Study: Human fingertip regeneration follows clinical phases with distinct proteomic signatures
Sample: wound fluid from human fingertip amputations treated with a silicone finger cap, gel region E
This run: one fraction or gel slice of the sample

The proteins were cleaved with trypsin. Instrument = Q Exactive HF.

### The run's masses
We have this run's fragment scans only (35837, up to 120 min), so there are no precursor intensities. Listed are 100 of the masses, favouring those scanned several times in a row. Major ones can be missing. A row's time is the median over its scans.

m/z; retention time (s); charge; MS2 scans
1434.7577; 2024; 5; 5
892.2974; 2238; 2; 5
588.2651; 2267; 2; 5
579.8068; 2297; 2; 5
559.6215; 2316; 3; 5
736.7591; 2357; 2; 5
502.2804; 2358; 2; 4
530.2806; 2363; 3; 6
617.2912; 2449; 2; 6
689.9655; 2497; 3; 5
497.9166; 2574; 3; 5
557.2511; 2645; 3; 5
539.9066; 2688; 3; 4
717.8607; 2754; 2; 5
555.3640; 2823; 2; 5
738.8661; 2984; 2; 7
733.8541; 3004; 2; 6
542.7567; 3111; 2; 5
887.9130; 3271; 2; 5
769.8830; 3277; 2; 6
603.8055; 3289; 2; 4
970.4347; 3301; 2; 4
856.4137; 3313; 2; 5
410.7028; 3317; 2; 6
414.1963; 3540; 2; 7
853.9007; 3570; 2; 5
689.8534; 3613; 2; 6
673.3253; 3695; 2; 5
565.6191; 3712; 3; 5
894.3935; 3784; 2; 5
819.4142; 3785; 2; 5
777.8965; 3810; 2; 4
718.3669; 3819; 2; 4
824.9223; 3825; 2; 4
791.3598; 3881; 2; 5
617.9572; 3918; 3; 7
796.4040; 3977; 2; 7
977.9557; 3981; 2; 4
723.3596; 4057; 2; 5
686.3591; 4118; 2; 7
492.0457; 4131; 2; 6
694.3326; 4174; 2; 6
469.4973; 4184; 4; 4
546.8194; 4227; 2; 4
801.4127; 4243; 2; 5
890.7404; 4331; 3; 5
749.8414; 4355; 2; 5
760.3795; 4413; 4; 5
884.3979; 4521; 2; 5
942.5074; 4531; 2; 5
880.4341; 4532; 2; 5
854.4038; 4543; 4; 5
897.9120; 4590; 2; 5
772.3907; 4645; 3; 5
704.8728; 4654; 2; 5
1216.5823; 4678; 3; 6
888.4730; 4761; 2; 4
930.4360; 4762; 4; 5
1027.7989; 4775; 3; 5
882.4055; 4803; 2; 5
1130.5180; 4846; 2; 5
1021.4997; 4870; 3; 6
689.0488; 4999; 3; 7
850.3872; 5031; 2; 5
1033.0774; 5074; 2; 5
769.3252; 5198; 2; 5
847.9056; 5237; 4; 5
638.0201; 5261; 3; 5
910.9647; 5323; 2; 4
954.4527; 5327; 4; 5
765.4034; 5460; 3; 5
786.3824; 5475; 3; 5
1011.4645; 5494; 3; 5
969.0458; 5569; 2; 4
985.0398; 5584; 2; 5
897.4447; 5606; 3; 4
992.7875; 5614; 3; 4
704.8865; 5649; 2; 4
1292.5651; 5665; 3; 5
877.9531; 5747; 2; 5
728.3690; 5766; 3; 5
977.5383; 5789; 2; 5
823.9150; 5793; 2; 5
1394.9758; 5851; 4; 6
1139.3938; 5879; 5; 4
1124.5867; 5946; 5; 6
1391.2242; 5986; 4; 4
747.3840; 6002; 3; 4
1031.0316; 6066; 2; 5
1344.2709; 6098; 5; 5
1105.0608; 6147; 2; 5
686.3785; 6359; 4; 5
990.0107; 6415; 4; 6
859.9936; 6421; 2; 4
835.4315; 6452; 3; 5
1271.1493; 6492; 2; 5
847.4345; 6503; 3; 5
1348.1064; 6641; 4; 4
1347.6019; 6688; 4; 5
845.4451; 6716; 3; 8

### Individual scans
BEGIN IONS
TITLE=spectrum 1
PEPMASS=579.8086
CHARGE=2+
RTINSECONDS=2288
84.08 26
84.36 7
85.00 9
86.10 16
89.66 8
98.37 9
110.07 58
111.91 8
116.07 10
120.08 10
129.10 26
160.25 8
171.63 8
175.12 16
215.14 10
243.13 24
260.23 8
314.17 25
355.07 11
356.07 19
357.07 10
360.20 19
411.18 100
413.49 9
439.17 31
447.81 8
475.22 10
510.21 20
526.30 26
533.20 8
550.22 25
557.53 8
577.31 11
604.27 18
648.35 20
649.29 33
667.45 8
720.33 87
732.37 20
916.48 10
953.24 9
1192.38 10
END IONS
Marked peaks:
84.08: imm. K-NH3
314.17: b3
243.13: b2
732.37: y7
360.20: y4
604.27: y6
86.10: imm. L/I
175.12: y1
215.14: a2
475.22: y5
916.48: y9
ID: LEALKEN[Deamidated]GGAR [very strong]
Protein: Apolipoprotein A-I (APOA1, P02647)

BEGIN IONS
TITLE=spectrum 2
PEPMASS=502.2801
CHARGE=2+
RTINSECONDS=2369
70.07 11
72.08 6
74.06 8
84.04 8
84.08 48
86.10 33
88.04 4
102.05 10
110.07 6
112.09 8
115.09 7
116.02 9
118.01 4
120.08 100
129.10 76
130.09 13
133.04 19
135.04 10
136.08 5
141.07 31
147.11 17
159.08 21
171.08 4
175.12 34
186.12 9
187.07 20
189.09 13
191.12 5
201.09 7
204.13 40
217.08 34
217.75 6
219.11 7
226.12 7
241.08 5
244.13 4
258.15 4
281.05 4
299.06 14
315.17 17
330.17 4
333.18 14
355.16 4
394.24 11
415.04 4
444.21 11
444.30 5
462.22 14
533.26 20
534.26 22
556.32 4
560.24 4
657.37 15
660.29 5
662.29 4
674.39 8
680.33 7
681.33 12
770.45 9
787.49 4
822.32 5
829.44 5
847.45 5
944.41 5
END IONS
Marked peaks:
175.12: y1
217.08: b2
86.10: imm. L/I
657.37: y5-NH3
189.09: a2
394.24: y6²⁺
102.05: imm. E
770.45: y6-NH3
84.04: imm. E-H2O
674.39: y5
74.06: imm. T
112.09: imm. R-NH3
829.44: b7
444.30: y3
556.32: y4-NH3
330.17: b3
787.49: y6
ID: SEITELRR [strong]
Protein: Keratin, type I cytoskeletal 10 (KRT10, P13645) (or a close relative)

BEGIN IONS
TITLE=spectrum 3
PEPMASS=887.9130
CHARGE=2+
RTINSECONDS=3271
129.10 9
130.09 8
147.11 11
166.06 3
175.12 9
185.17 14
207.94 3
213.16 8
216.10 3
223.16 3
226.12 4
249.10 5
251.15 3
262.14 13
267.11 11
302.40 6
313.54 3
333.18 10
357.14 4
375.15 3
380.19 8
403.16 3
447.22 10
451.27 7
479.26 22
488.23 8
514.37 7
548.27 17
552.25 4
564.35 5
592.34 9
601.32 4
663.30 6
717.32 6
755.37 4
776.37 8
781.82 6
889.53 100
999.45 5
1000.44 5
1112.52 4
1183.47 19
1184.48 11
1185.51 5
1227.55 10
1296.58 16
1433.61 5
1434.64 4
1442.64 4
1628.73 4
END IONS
Marked peaks:
479.26: b4
1183.47: y10
548.27: y5
1296.58: y11
185.17: a2
262.14: y2
267.11: int EH
147.11: y1
447.22: y4
333.18: y3
1227.55: b10
592.34: b5
129.10: y1-H2O
130.09: y1-NH3
776.37: y7
213.16: b2
380.19: int IEH
451.27: a4
781.82: y13²⁺
663.30: y6
717.32: y12²⁺
1433.61: y12
564.35: a5
249.10: int EH-H2O
999.45: b8
1442.64: b12
1112.52: b9
1628.73: b14
755.37: b6
251.15: int HI
223.16: int HI-CO
216.10: int TN
ID: VIEHIM[Dioxidation]EDLDTNADK [strong]
Protein: Protein S100-A9 (S100A9, P06702)

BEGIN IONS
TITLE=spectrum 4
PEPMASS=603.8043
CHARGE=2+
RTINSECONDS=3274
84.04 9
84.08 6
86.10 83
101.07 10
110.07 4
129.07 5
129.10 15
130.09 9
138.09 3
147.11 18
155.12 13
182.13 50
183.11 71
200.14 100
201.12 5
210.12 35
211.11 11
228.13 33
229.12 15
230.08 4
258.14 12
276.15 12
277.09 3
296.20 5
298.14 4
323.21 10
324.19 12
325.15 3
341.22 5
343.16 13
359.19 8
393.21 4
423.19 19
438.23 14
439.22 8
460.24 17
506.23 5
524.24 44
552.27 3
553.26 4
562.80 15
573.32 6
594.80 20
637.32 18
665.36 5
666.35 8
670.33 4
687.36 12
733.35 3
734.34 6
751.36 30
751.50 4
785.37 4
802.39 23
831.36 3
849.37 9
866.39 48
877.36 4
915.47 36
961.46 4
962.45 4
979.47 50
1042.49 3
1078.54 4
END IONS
Marked peaks:
200.14: a2
86.10: imm. L/I
979.47: y8
866.39: y7
524.24: y4
915.47: y8-CH4SO
210.12: b2-H2O
228.13: b2
751.36: y6
802.39: y7-CH4SO
594.80: precursor-H2O²⁺
423.19: y3
637.32: y5
147.11: y1
460.24: y4-CH4SO
129.10: y1-H2O
229.12: int LD
438.23: b4-H2O
343.16: int LDN
687.36: y6-CH4SO
276.15: y2
258.14: y2-H2O
324.19: b3-NH3
211.11: b2-NH3
101.07: a1
323.21: b3-H2O
849.37: y7-NH3
84.04: imm. E-H2O
130.09: y1-NH3
359.19: y3-CH4SO
439.22: b4-NH3
666.35: b6-NH3
84.08: imm. K-NH3
573.32: y5-CH4SO
341.22: b3
201.12: int LD-CO
665.36: b6-H2O
506.23: y4-H2O
962.45: y8-NH3
553.26: b5-NH3
1078.54: y9
230.08: int DN
961.46: y8-H2O
733.35: y6-H2O
277.09: int M[Oxidation]E
552.27: b5-H2O
1042.49: b9-H2O
ID: QVLDNLTM[Oxidation]EK [very strong]
Protein: Keratin, type I cytoskeletal 9 (KRT9, P35527) (or a close relative)

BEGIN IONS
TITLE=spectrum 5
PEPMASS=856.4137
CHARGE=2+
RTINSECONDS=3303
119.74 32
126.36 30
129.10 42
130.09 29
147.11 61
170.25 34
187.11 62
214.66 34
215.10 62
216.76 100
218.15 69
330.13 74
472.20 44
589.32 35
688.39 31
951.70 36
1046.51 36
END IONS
Marked peaks:
330.13: b3
218.15: y2
187.11: a2
215.10: b2
147.11: y1
472.20: b5
129.10: y1-H2O
589.32: y5
688.39: y6
130.09: y1-NH3
ID: DVDAAYM[Oxidation]NKVELEAK [very strong]
Protein: Keratin, type II cytoskeletal 5 (KRT5, P13647) (or a close relative)

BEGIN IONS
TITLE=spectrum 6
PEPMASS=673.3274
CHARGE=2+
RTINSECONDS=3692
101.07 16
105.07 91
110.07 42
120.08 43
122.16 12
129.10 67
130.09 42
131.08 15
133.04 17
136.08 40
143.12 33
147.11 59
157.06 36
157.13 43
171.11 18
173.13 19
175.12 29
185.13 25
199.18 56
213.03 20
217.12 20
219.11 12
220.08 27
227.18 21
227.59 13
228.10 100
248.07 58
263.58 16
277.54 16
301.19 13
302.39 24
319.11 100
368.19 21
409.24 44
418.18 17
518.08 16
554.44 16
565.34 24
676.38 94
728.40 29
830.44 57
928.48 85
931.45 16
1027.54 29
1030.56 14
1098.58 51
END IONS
Marked peaks:
319.11: b3
928.48: y8
129.10: y1-H2O
147.11: y1
248.07: b2
1098.58: y10
409.24: y3
130.09: y1-NH3
136.08: imm. Y
728.40: y6
1027.54: y9
220.08: a2
565.34: y5
418.18: b4
133.04: imm. C(cam)
ID: SC[Carbamidomethyl]AVAEYGVYVK [very strong]
Protein: Haptoglobin (HP, P00738) (or a close relative)

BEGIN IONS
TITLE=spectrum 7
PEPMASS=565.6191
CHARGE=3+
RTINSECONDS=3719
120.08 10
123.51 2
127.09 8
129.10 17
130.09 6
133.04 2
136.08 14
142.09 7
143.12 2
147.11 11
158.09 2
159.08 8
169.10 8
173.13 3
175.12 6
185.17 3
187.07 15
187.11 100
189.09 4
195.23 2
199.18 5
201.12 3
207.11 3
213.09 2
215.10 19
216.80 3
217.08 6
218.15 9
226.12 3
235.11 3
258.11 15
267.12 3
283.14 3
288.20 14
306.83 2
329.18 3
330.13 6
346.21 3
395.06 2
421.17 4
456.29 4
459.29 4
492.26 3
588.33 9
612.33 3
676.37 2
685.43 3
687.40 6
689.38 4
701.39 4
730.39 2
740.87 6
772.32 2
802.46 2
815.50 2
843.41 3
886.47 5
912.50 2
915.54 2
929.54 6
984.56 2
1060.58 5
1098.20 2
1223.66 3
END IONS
Marked peaks:
187.11: a2
215.10: b2
129.10: y1-H2O
187.07: int DA
258.11: int DAA
136.08: imm. Y
147.11: y1
218.15: y2
588.33: y5
159.08: int DA-CO
740.87: y13²⁺
929.54: y8
330.13: b3
130.09: y1-NH3
687.40: y6
1060.58: y9
459.29: y4
421.17: int DAAY
235.11: int AY
201.12: y2-NH3
612.33: y10²⁺
346.21: y3
1223.66: y10
207.11: int AY-CO
329.18: y3-NH3
912.50: y8-NH3
815.50: y7
ID: DVDAAYMNKVELQAK [very strong]
Protein: Keratin, type II cytoskeletal 6A (KRT6A, P02538) (or a close relative)

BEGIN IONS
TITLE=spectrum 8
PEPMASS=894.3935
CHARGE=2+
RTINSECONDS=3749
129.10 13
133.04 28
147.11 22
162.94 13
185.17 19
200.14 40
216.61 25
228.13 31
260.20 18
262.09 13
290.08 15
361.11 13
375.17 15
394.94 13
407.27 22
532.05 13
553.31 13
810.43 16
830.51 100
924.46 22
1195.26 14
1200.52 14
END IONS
Marked peaks:
200.14: a2
228.13: b2
133.04: imm. C(cam)
147.11: y1
924.46: y7
260.20: y2
361.11: int C[Carbamidomethyl]EA
129.10: y1-H2O
ID: NLC[Carbamidomethyl]EAM[Oxidation]ENFM[Oxidation]QQLK [strong]
Protein: C4b-binding protein beta chain (C4BPB, P20851)

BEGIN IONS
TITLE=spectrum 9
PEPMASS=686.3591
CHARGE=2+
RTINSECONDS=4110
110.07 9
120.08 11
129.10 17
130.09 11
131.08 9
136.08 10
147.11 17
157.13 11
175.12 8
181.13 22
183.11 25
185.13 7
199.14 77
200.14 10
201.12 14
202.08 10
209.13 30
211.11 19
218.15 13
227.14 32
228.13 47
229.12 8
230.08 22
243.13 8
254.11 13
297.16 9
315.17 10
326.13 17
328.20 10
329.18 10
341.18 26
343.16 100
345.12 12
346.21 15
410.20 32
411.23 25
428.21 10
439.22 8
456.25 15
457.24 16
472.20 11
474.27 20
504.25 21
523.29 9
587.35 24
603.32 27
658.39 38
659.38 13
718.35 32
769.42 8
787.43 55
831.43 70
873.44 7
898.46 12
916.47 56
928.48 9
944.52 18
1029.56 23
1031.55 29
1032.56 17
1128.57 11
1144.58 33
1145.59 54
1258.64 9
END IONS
Marked peaks:
343.16: b3
916.47: y8
787.43: y7
228.13: b2
658.39: y6
1144.58: y10
587.35: y5
1029.56: y9
230.08: int ND
474.27: y4
211.11: b2-NH3
326.13: b3-NH3
147.11: y1
129.10: y1-H2O
457.24: y4-NH3
456.25: y4-H2O
346.21: y3
201.12: y2-NH3
218.15: y2
898.46: b8
130.09: y1-NH3
472.20: int NDLE
157.13: int AL-CO
200.14: a2
329.18: y3-NH3
202.08: int ND-CO
315.17: a3
328.20: y3-H2O
229.12: int DL
243.13: int LE
439.22: b4-NH3
769.42: y7-H2O
185.13: int AL
ID: LNDLEEALQQAK [very strong]
Protein: Keratin, type II cytoskeletal 2 epidermal (KRT2, P35908) (or a close relative)

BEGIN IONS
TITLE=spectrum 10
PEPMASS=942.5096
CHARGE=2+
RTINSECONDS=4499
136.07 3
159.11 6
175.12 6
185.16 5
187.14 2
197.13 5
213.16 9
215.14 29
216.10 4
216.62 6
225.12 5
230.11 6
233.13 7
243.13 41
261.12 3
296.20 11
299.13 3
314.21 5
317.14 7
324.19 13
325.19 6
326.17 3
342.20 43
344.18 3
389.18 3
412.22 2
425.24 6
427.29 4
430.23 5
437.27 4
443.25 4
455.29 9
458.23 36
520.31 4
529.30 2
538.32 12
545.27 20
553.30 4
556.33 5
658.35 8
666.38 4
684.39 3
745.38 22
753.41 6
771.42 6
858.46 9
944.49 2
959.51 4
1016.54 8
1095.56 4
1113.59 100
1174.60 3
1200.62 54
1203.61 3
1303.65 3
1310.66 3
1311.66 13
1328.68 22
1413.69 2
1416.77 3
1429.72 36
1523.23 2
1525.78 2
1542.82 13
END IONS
Marked peaks:
1113.59: y11
1200.62: y12
342.20: b3
243.13: b2
1429.72: y14
458.23: y4
215.14: a2
1328.68: y13
745.38: y7
545.27: y5
1542.82: y15
324.19: b3-H2O
1311.66: y13-NH3
538.32: b5-H2O
455.29: b4
213.16: int IV
858.46: y8
658.35: y6
1016.54: y10
317.14: int TQS
175.12: y1
771.42: b7
230.11: int TQ
753.41: b7-H2O
430.23: int LTQS
185.16: int IV-CO
225.12: b2-H2O
556.33: b5
314.21: a3
427.29: a4
959.51: y9
437.27: b4-H2O
666.38: b6-H2O
216.10: int QS
1310.66: y13-H2O
299.13: int TQS-H2O
684.39: b6
1525.78: y15-NH3
ID: EIVLTQSPGTLSLSPGER [very strong]
Protein: Immunoglobulin kappa variable 3-20 (IGKV3-20, P01619)

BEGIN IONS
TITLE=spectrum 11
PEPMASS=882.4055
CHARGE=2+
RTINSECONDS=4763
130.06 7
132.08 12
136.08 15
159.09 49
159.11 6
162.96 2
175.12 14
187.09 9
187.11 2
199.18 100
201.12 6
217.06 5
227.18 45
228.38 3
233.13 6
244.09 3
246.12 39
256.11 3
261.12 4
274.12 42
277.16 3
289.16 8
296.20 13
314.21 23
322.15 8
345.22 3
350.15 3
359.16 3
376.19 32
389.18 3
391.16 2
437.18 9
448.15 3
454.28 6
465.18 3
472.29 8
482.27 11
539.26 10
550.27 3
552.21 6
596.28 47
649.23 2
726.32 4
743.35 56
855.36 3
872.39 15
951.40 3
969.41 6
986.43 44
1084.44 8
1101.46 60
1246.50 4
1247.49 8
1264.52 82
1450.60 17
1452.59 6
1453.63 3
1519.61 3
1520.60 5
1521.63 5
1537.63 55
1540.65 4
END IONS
Marked peaks:
199.18: a2
1264.52: y10
1101.46: y9
743.35: y6
1537.63: y12
159.09: imm. W
596.28: y5
227.18: b2
986.43: y8
274.12: int SW
246.12: int SW-CO
376.19: y3
314.21: b3
1450.60: y11
872.39: y7
136.08: imm. Y
175.12: y1
296.20: b3-H2O
482.27: b4-H2O
539.26: y4
437.18: int SWY
1084.44: y9-NH3
1247.49: y10-NH3
322.15: int WY-CO
289.16: y2
969.41: y8-NH3
552.21: int SWYD
201.12: int IS
1520.60: y12-NH3
726.32: y6-NH3
1246.50: y10-H2O
256.11: int SW-H2O
359.16: y3-NH3
550.27: int ISWY
465.18: int WYD
855.36: y7-NH3
244.09: int NE
1519.61: y12-H2O
350.15: int WY
391.16: int NEF
ID: LISWYDNEFGYSNR [very strong]
Protein: Glyceraldehyde-3-phosphate dehydrogenase (GAPDH, P04406)

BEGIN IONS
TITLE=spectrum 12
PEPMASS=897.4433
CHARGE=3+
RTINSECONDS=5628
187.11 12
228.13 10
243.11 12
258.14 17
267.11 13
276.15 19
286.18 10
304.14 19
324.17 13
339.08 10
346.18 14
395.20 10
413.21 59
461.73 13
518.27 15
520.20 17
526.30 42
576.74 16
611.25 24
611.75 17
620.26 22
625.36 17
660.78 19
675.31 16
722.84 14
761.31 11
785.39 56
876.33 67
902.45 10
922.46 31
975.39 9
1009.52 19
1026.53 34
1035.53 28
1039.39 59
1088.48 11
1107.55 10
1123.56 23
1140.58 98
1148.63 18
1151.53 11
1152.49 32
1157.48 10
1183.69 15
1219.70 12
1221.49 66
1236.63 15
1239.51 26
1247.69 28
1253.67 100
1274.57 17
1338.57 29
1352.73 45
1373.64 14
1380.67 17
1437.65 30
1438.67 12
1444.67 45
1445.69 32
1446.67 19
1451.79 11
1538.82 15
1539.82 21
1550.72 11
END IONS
Marked peaks:
1253.67: y10
1140.58: y9
876.33: b7
1221.49: b10-H2O
413.21: y3
1039.39: b8
785.39: y6
1352.73: y11
526.30: y4
1026.53: y8
1152.49: b9
1437.65: b12
1338.57: b11
1239.51: b10
611.25: b10-H2O²⁺
1123.56: y9-NH3
620.26: b10²⁺
1539.82: y13 13C
304.14: b2
1009.52: y8-NH3
660.78: b11-H2O²⁺
276.15: y2
258.14: y2-H2O
1274.57: b11-CH4SO
611.75: b10-NH3²⁺
625.36: y5
520.20: b8²⁺
576.74: b9²⁺
1236.63: y10-NH3
1538.82: y13
1373.64: b12-CH4SO
267.11: int HE
243.11: int NQ
187.11: int SV
1451.79: y12
761.31: b6
1088.48: b9-CH4SO
1550.72: b13
395.20: y3-H2O
286.18: int SVV
228.13: int LN
975.39: b8-CH4SO
ID: RM[Oxidation]PC[Carbamidomethyl]AEDYLSVVLNQLC[Carbamidomethyl]VLHEK [very strong]
Protein: Albumin (ALB, P02768)

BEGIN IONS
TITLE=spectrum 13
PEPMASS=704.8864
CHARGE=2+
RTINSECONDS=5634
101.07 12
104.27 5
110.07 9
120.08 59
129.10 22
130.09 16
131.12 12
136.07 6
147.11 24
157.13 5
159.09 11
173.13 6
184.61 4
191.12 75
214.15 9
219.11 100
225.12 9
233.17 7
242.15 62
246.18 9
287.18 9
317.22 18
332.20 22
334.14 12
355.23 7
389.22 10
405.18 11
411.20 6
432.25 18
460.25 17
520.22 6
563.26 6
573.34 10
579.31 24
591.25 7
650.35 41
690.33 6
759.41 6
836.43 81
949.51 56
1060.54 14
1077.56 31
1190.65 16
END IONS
Marked peaks:
219.11: b2
836.43: y7
191.12: a2
242.15: int IQ
120.08: imm. F
949.51: y8
650.35: y6
1077.56: y9
147.11: y1
579.31: y5
332.20: b3
129.10: y1-H2O
317.22: y3
432.25: y4
460.25: b4
130.09: y1-NH3
1190.65: y10
1060.54: y9-NH3
101.07: imm. Q
334.14: int AFD
159.09: imm. W
405.18: int AFDA
573.34: b5
389.22: int FIQ
214.15: int IQ-CO
246.18: y2
355.23: int IQL
759.41: b6
520.22: int WAFD
ID: AFIQLWAFDAVK [very strong]
Protein: Protein AMBP (AMBP, P02760)

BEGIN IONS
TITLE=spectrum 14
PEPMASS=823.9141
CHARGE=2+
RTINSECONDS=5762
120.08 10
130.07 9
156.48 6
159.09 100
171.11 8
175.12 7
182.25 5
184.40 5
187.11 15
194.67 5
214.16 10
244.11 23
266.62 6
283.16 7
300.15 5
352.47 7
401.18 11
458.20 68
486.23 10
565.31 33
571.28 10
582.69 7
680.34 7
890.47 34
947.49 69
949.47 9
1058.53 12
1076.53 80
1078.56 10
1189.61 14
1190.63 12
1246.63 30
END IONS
Marked peaks:
159.09: imm. W
1076.53: y10
947.49: y9
458.20: b4
890.47: y8
565.31: y5
1246.63: y12
244.11: int WG
187.11: a2
1189.61: y11
1058.53: y10-H2O
401.18: b3
486.23: int WGIE
120.08: imm. F
571.28: b5
949.47: b9-H2O
171.11: int GI
680.34: y6
175.12: y1
300.15: int GIE
ID: DVWGIEGPIDAAFTR [very strong]
Protein: Vitronectin (VTN, P04004)

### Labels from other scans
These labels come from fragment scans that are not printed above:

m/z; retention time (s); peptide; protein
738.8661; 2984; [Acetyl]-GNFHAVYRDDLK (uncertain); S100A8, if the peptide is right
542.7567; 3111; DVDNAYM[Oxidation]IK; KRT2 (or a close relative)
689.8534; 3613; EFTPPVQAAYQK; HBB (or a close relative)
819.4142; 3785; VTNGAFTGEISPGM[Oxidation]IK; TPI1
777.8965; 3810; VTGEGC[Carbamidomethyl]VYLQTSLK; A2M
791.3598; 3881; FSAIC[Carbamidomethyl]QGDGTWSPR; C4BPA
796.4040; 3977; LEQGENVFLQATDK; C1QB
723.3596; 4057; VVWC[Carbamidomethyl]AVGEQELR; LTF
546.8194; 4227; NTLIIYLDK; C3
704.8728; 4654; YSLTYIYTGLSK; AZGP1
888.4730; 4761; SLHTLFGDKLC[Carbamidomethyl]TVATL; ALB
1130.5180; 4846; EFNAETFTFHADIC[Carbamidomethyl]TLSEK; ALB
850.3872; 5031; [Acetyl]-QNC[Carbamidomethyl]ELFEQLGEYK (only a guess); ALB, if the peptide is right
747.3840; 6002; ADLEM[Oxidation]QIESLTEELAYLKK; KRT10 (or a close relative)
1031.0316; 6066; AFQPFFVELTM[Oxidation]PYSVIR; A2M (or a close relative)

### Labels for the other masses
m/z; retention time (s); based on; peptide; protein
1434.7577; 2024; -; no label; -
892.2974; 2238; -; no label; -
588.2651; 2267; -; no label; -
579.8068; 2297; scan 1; LEALKEN[Deamidated]GGAR; APOA1
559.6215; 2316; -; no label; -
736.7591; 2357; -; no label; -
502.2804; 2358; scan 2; SEITELRR; KRT10 (or a close relative)
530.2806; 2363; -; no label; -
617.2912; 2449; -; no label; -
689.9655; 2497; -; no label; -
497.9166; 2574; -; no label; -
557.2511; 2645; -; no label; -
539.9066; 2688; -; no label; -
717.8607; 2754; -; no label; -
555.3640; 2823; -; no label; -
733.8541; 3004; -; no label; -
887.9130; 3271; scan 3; VIEHIM[Dioxidation]EDLDTNADK; S100A9
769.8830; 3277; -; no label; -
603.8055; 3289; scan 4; QVLDNLTM[Oxidation]EK; KRT9 (or a close relative)
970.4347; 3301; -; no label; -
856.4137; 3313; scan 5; DVDAAYM[Oxidation]NKVELEAK; KRT5 (or a close relative)
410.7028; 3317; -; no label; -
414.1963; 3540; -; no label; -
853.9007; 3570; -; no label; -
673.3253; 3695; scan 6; SC[Carbamidomethyl]AVAEYGVYVK; HP (or a close relative)
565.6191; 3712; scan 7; DVDAAYMNKVELQAK; KRT6A (or a close relative)
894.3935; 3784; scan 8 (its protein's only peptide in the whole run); NLC[Carbamidomethyl]EAM[Oxidation]ENFM[Oxidation]QQLK; C4BPB (rests on one peptide)
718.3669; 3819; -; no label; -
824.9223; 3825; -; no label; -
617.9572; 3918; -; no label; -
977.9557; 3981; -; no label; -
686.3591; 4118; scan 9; LNDLEEALQQAK; KRT2 (or a close relative)
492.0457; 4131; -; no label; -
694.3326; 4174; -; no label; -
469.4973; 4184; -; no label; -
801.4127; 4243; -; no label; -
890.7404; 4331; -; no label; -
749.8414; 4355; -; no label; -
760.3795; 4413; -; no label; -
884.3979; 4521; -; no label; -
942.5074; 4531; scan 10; EIVLTQSPGTLSLSPGER; IGKV3-20
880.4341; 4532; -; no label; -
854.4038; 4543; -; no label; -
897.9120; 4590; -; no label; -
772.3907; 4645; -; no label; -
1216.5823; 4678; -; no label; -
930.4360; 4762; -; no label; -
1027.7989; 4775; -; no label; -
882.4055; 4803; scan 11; LISWYDNEFGYSNR; GAPDH
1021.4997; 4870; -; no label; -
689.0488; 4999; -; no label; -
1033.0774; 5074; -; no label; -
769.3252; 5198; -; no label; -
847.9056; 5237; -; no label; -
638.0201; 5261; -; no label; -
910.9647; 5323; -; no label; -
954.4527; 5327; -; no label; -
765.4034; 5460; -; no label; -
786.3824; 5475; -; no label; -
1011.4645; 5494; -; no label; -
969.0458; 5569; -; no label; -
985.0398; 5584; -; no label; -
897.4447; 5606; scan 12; RM[Oxidation]PC[Carbamidomethyl]AEDYLSVVLNQLC[Carbamidomethyl]VLHEK; ALB
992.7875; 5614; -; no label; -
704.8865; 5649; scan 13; AFIQLWAFDAVK; AMBP
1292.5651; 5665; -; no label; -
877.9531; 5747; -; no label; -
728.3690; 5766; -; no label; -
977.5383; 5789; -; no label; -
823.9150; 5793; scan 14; DVWGIEGPIDAAFTR; VTN
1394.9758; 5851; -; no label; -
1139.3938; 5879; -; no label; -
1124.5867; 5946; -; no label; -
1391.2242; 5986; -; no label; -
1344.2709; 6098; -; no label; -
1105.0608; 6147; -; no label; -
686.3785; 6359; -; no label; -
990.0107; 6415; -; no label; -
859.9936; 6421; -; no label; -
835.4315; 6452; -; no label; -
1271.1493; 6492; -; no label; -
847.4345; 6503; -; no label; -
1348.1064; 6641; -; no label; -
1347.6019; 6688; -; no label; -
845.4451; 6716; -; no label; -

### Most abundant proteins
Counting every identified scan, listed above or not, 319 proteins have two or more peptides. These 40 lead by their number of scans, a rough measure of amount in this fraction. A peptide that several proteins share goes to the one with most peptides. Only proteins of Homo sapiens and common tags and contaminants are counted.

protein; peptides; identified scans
Albumin (ALB, P02768); 88; 644
Protein S100-A8 (S100A8, P05109); 25; 473
Histone H4 (H4C1, P62805); 22; 241
Complement C3 (C3, P01024); 86; 159
Protein S100-A9 (S100A9, P06702); 17; 133
Keratin, type I cytoskeletal 16 (KRT16, P08779); 35; 125
Hemoglobin subunit beta (HBB, P68871); 22; 122
Haptoglobin (HP, P00738); 32; 109
Apolipoprotein B-100 (APOB, P04114); 70; 97
Serotransferrin (TF, P02787); 46; 93
Keratin, type II cytoskeletal 1 (KRT1, P04264); 37; 93
Keratin, type II cytoskeletal 6A (KRT6A, P02538); 33; 82
Alpha-2-macroglobulin (A2M, P01023); 41; 78
Hemoglobin subunit alpha (HBA1, P69905); 18; 77
Trypsin (P00761, Sus scrofa), a common contaminant; 12; 75
Keratin, type I cytoskeletal 14 (KRT14, P02533); 18; 73
Fibrinogen alpha chain (FGA, P02671); 20; 71
Immunoglobulin heavy constant gamma 2 (IGHG2, P01859); 10; 64
Keratin, type I cytoskeletal 10 (KRT10, P13645); 22; 57
Fibrinogen gamma chain (FGG, P02679); 23; 54
Keratin, type II cytoskeletal 2 epidermal (KRT2, P35908); 22; 54
Azurocidin (AZU1, P20160); 10; 52
Complement C4-A (C4A, P0C0L4); 37; 50
Keratin, type I cytoskeletal 9 (KRT9, P35527); 19; 50
Alpha-1-antitrypsin (SERPINA1, P01009); 21; 49
Immunoglobulin gamma-1 heavy chain (P0DOX5); 19; 48
Histone H3.3 (H3-3A, P84243) (or a close relative); 13; 48
Neutrophil defensin 3 (DEFA3, P59666) (or a close relative); 9; 46
Keratin, type I cytoskeletal 17 (KRT17, Q04695); 12; 45
Plastin-2 (LCP1, P13796); 24; 43
Immunoglobulin kappa light chain (P0DOX7); 9; 43
Fibrinogen beta chain (FGB, P02675); 23; 42
Transthyretin (TTR, P02766); 13; 39
Lactotransferrin (LTF, P02788); 23; 38
Keratin, type II cytoskeletal 5 (KRT5, P13647); 19; 38
Actin, cytoplasmic 2 (ACTG1, P63261) (or a close relative); 17; 35
Ubiquitin-ribosomal protein eL40 fusion protein (UBA52, P62987) (or a close relative); 6; 34
Myeloperoxidase (MPO, P05164); 21; 31
Annexin A1 (ANXA1, P04083); 19; 31
Fibronectin (FN1, P02751); 19; 26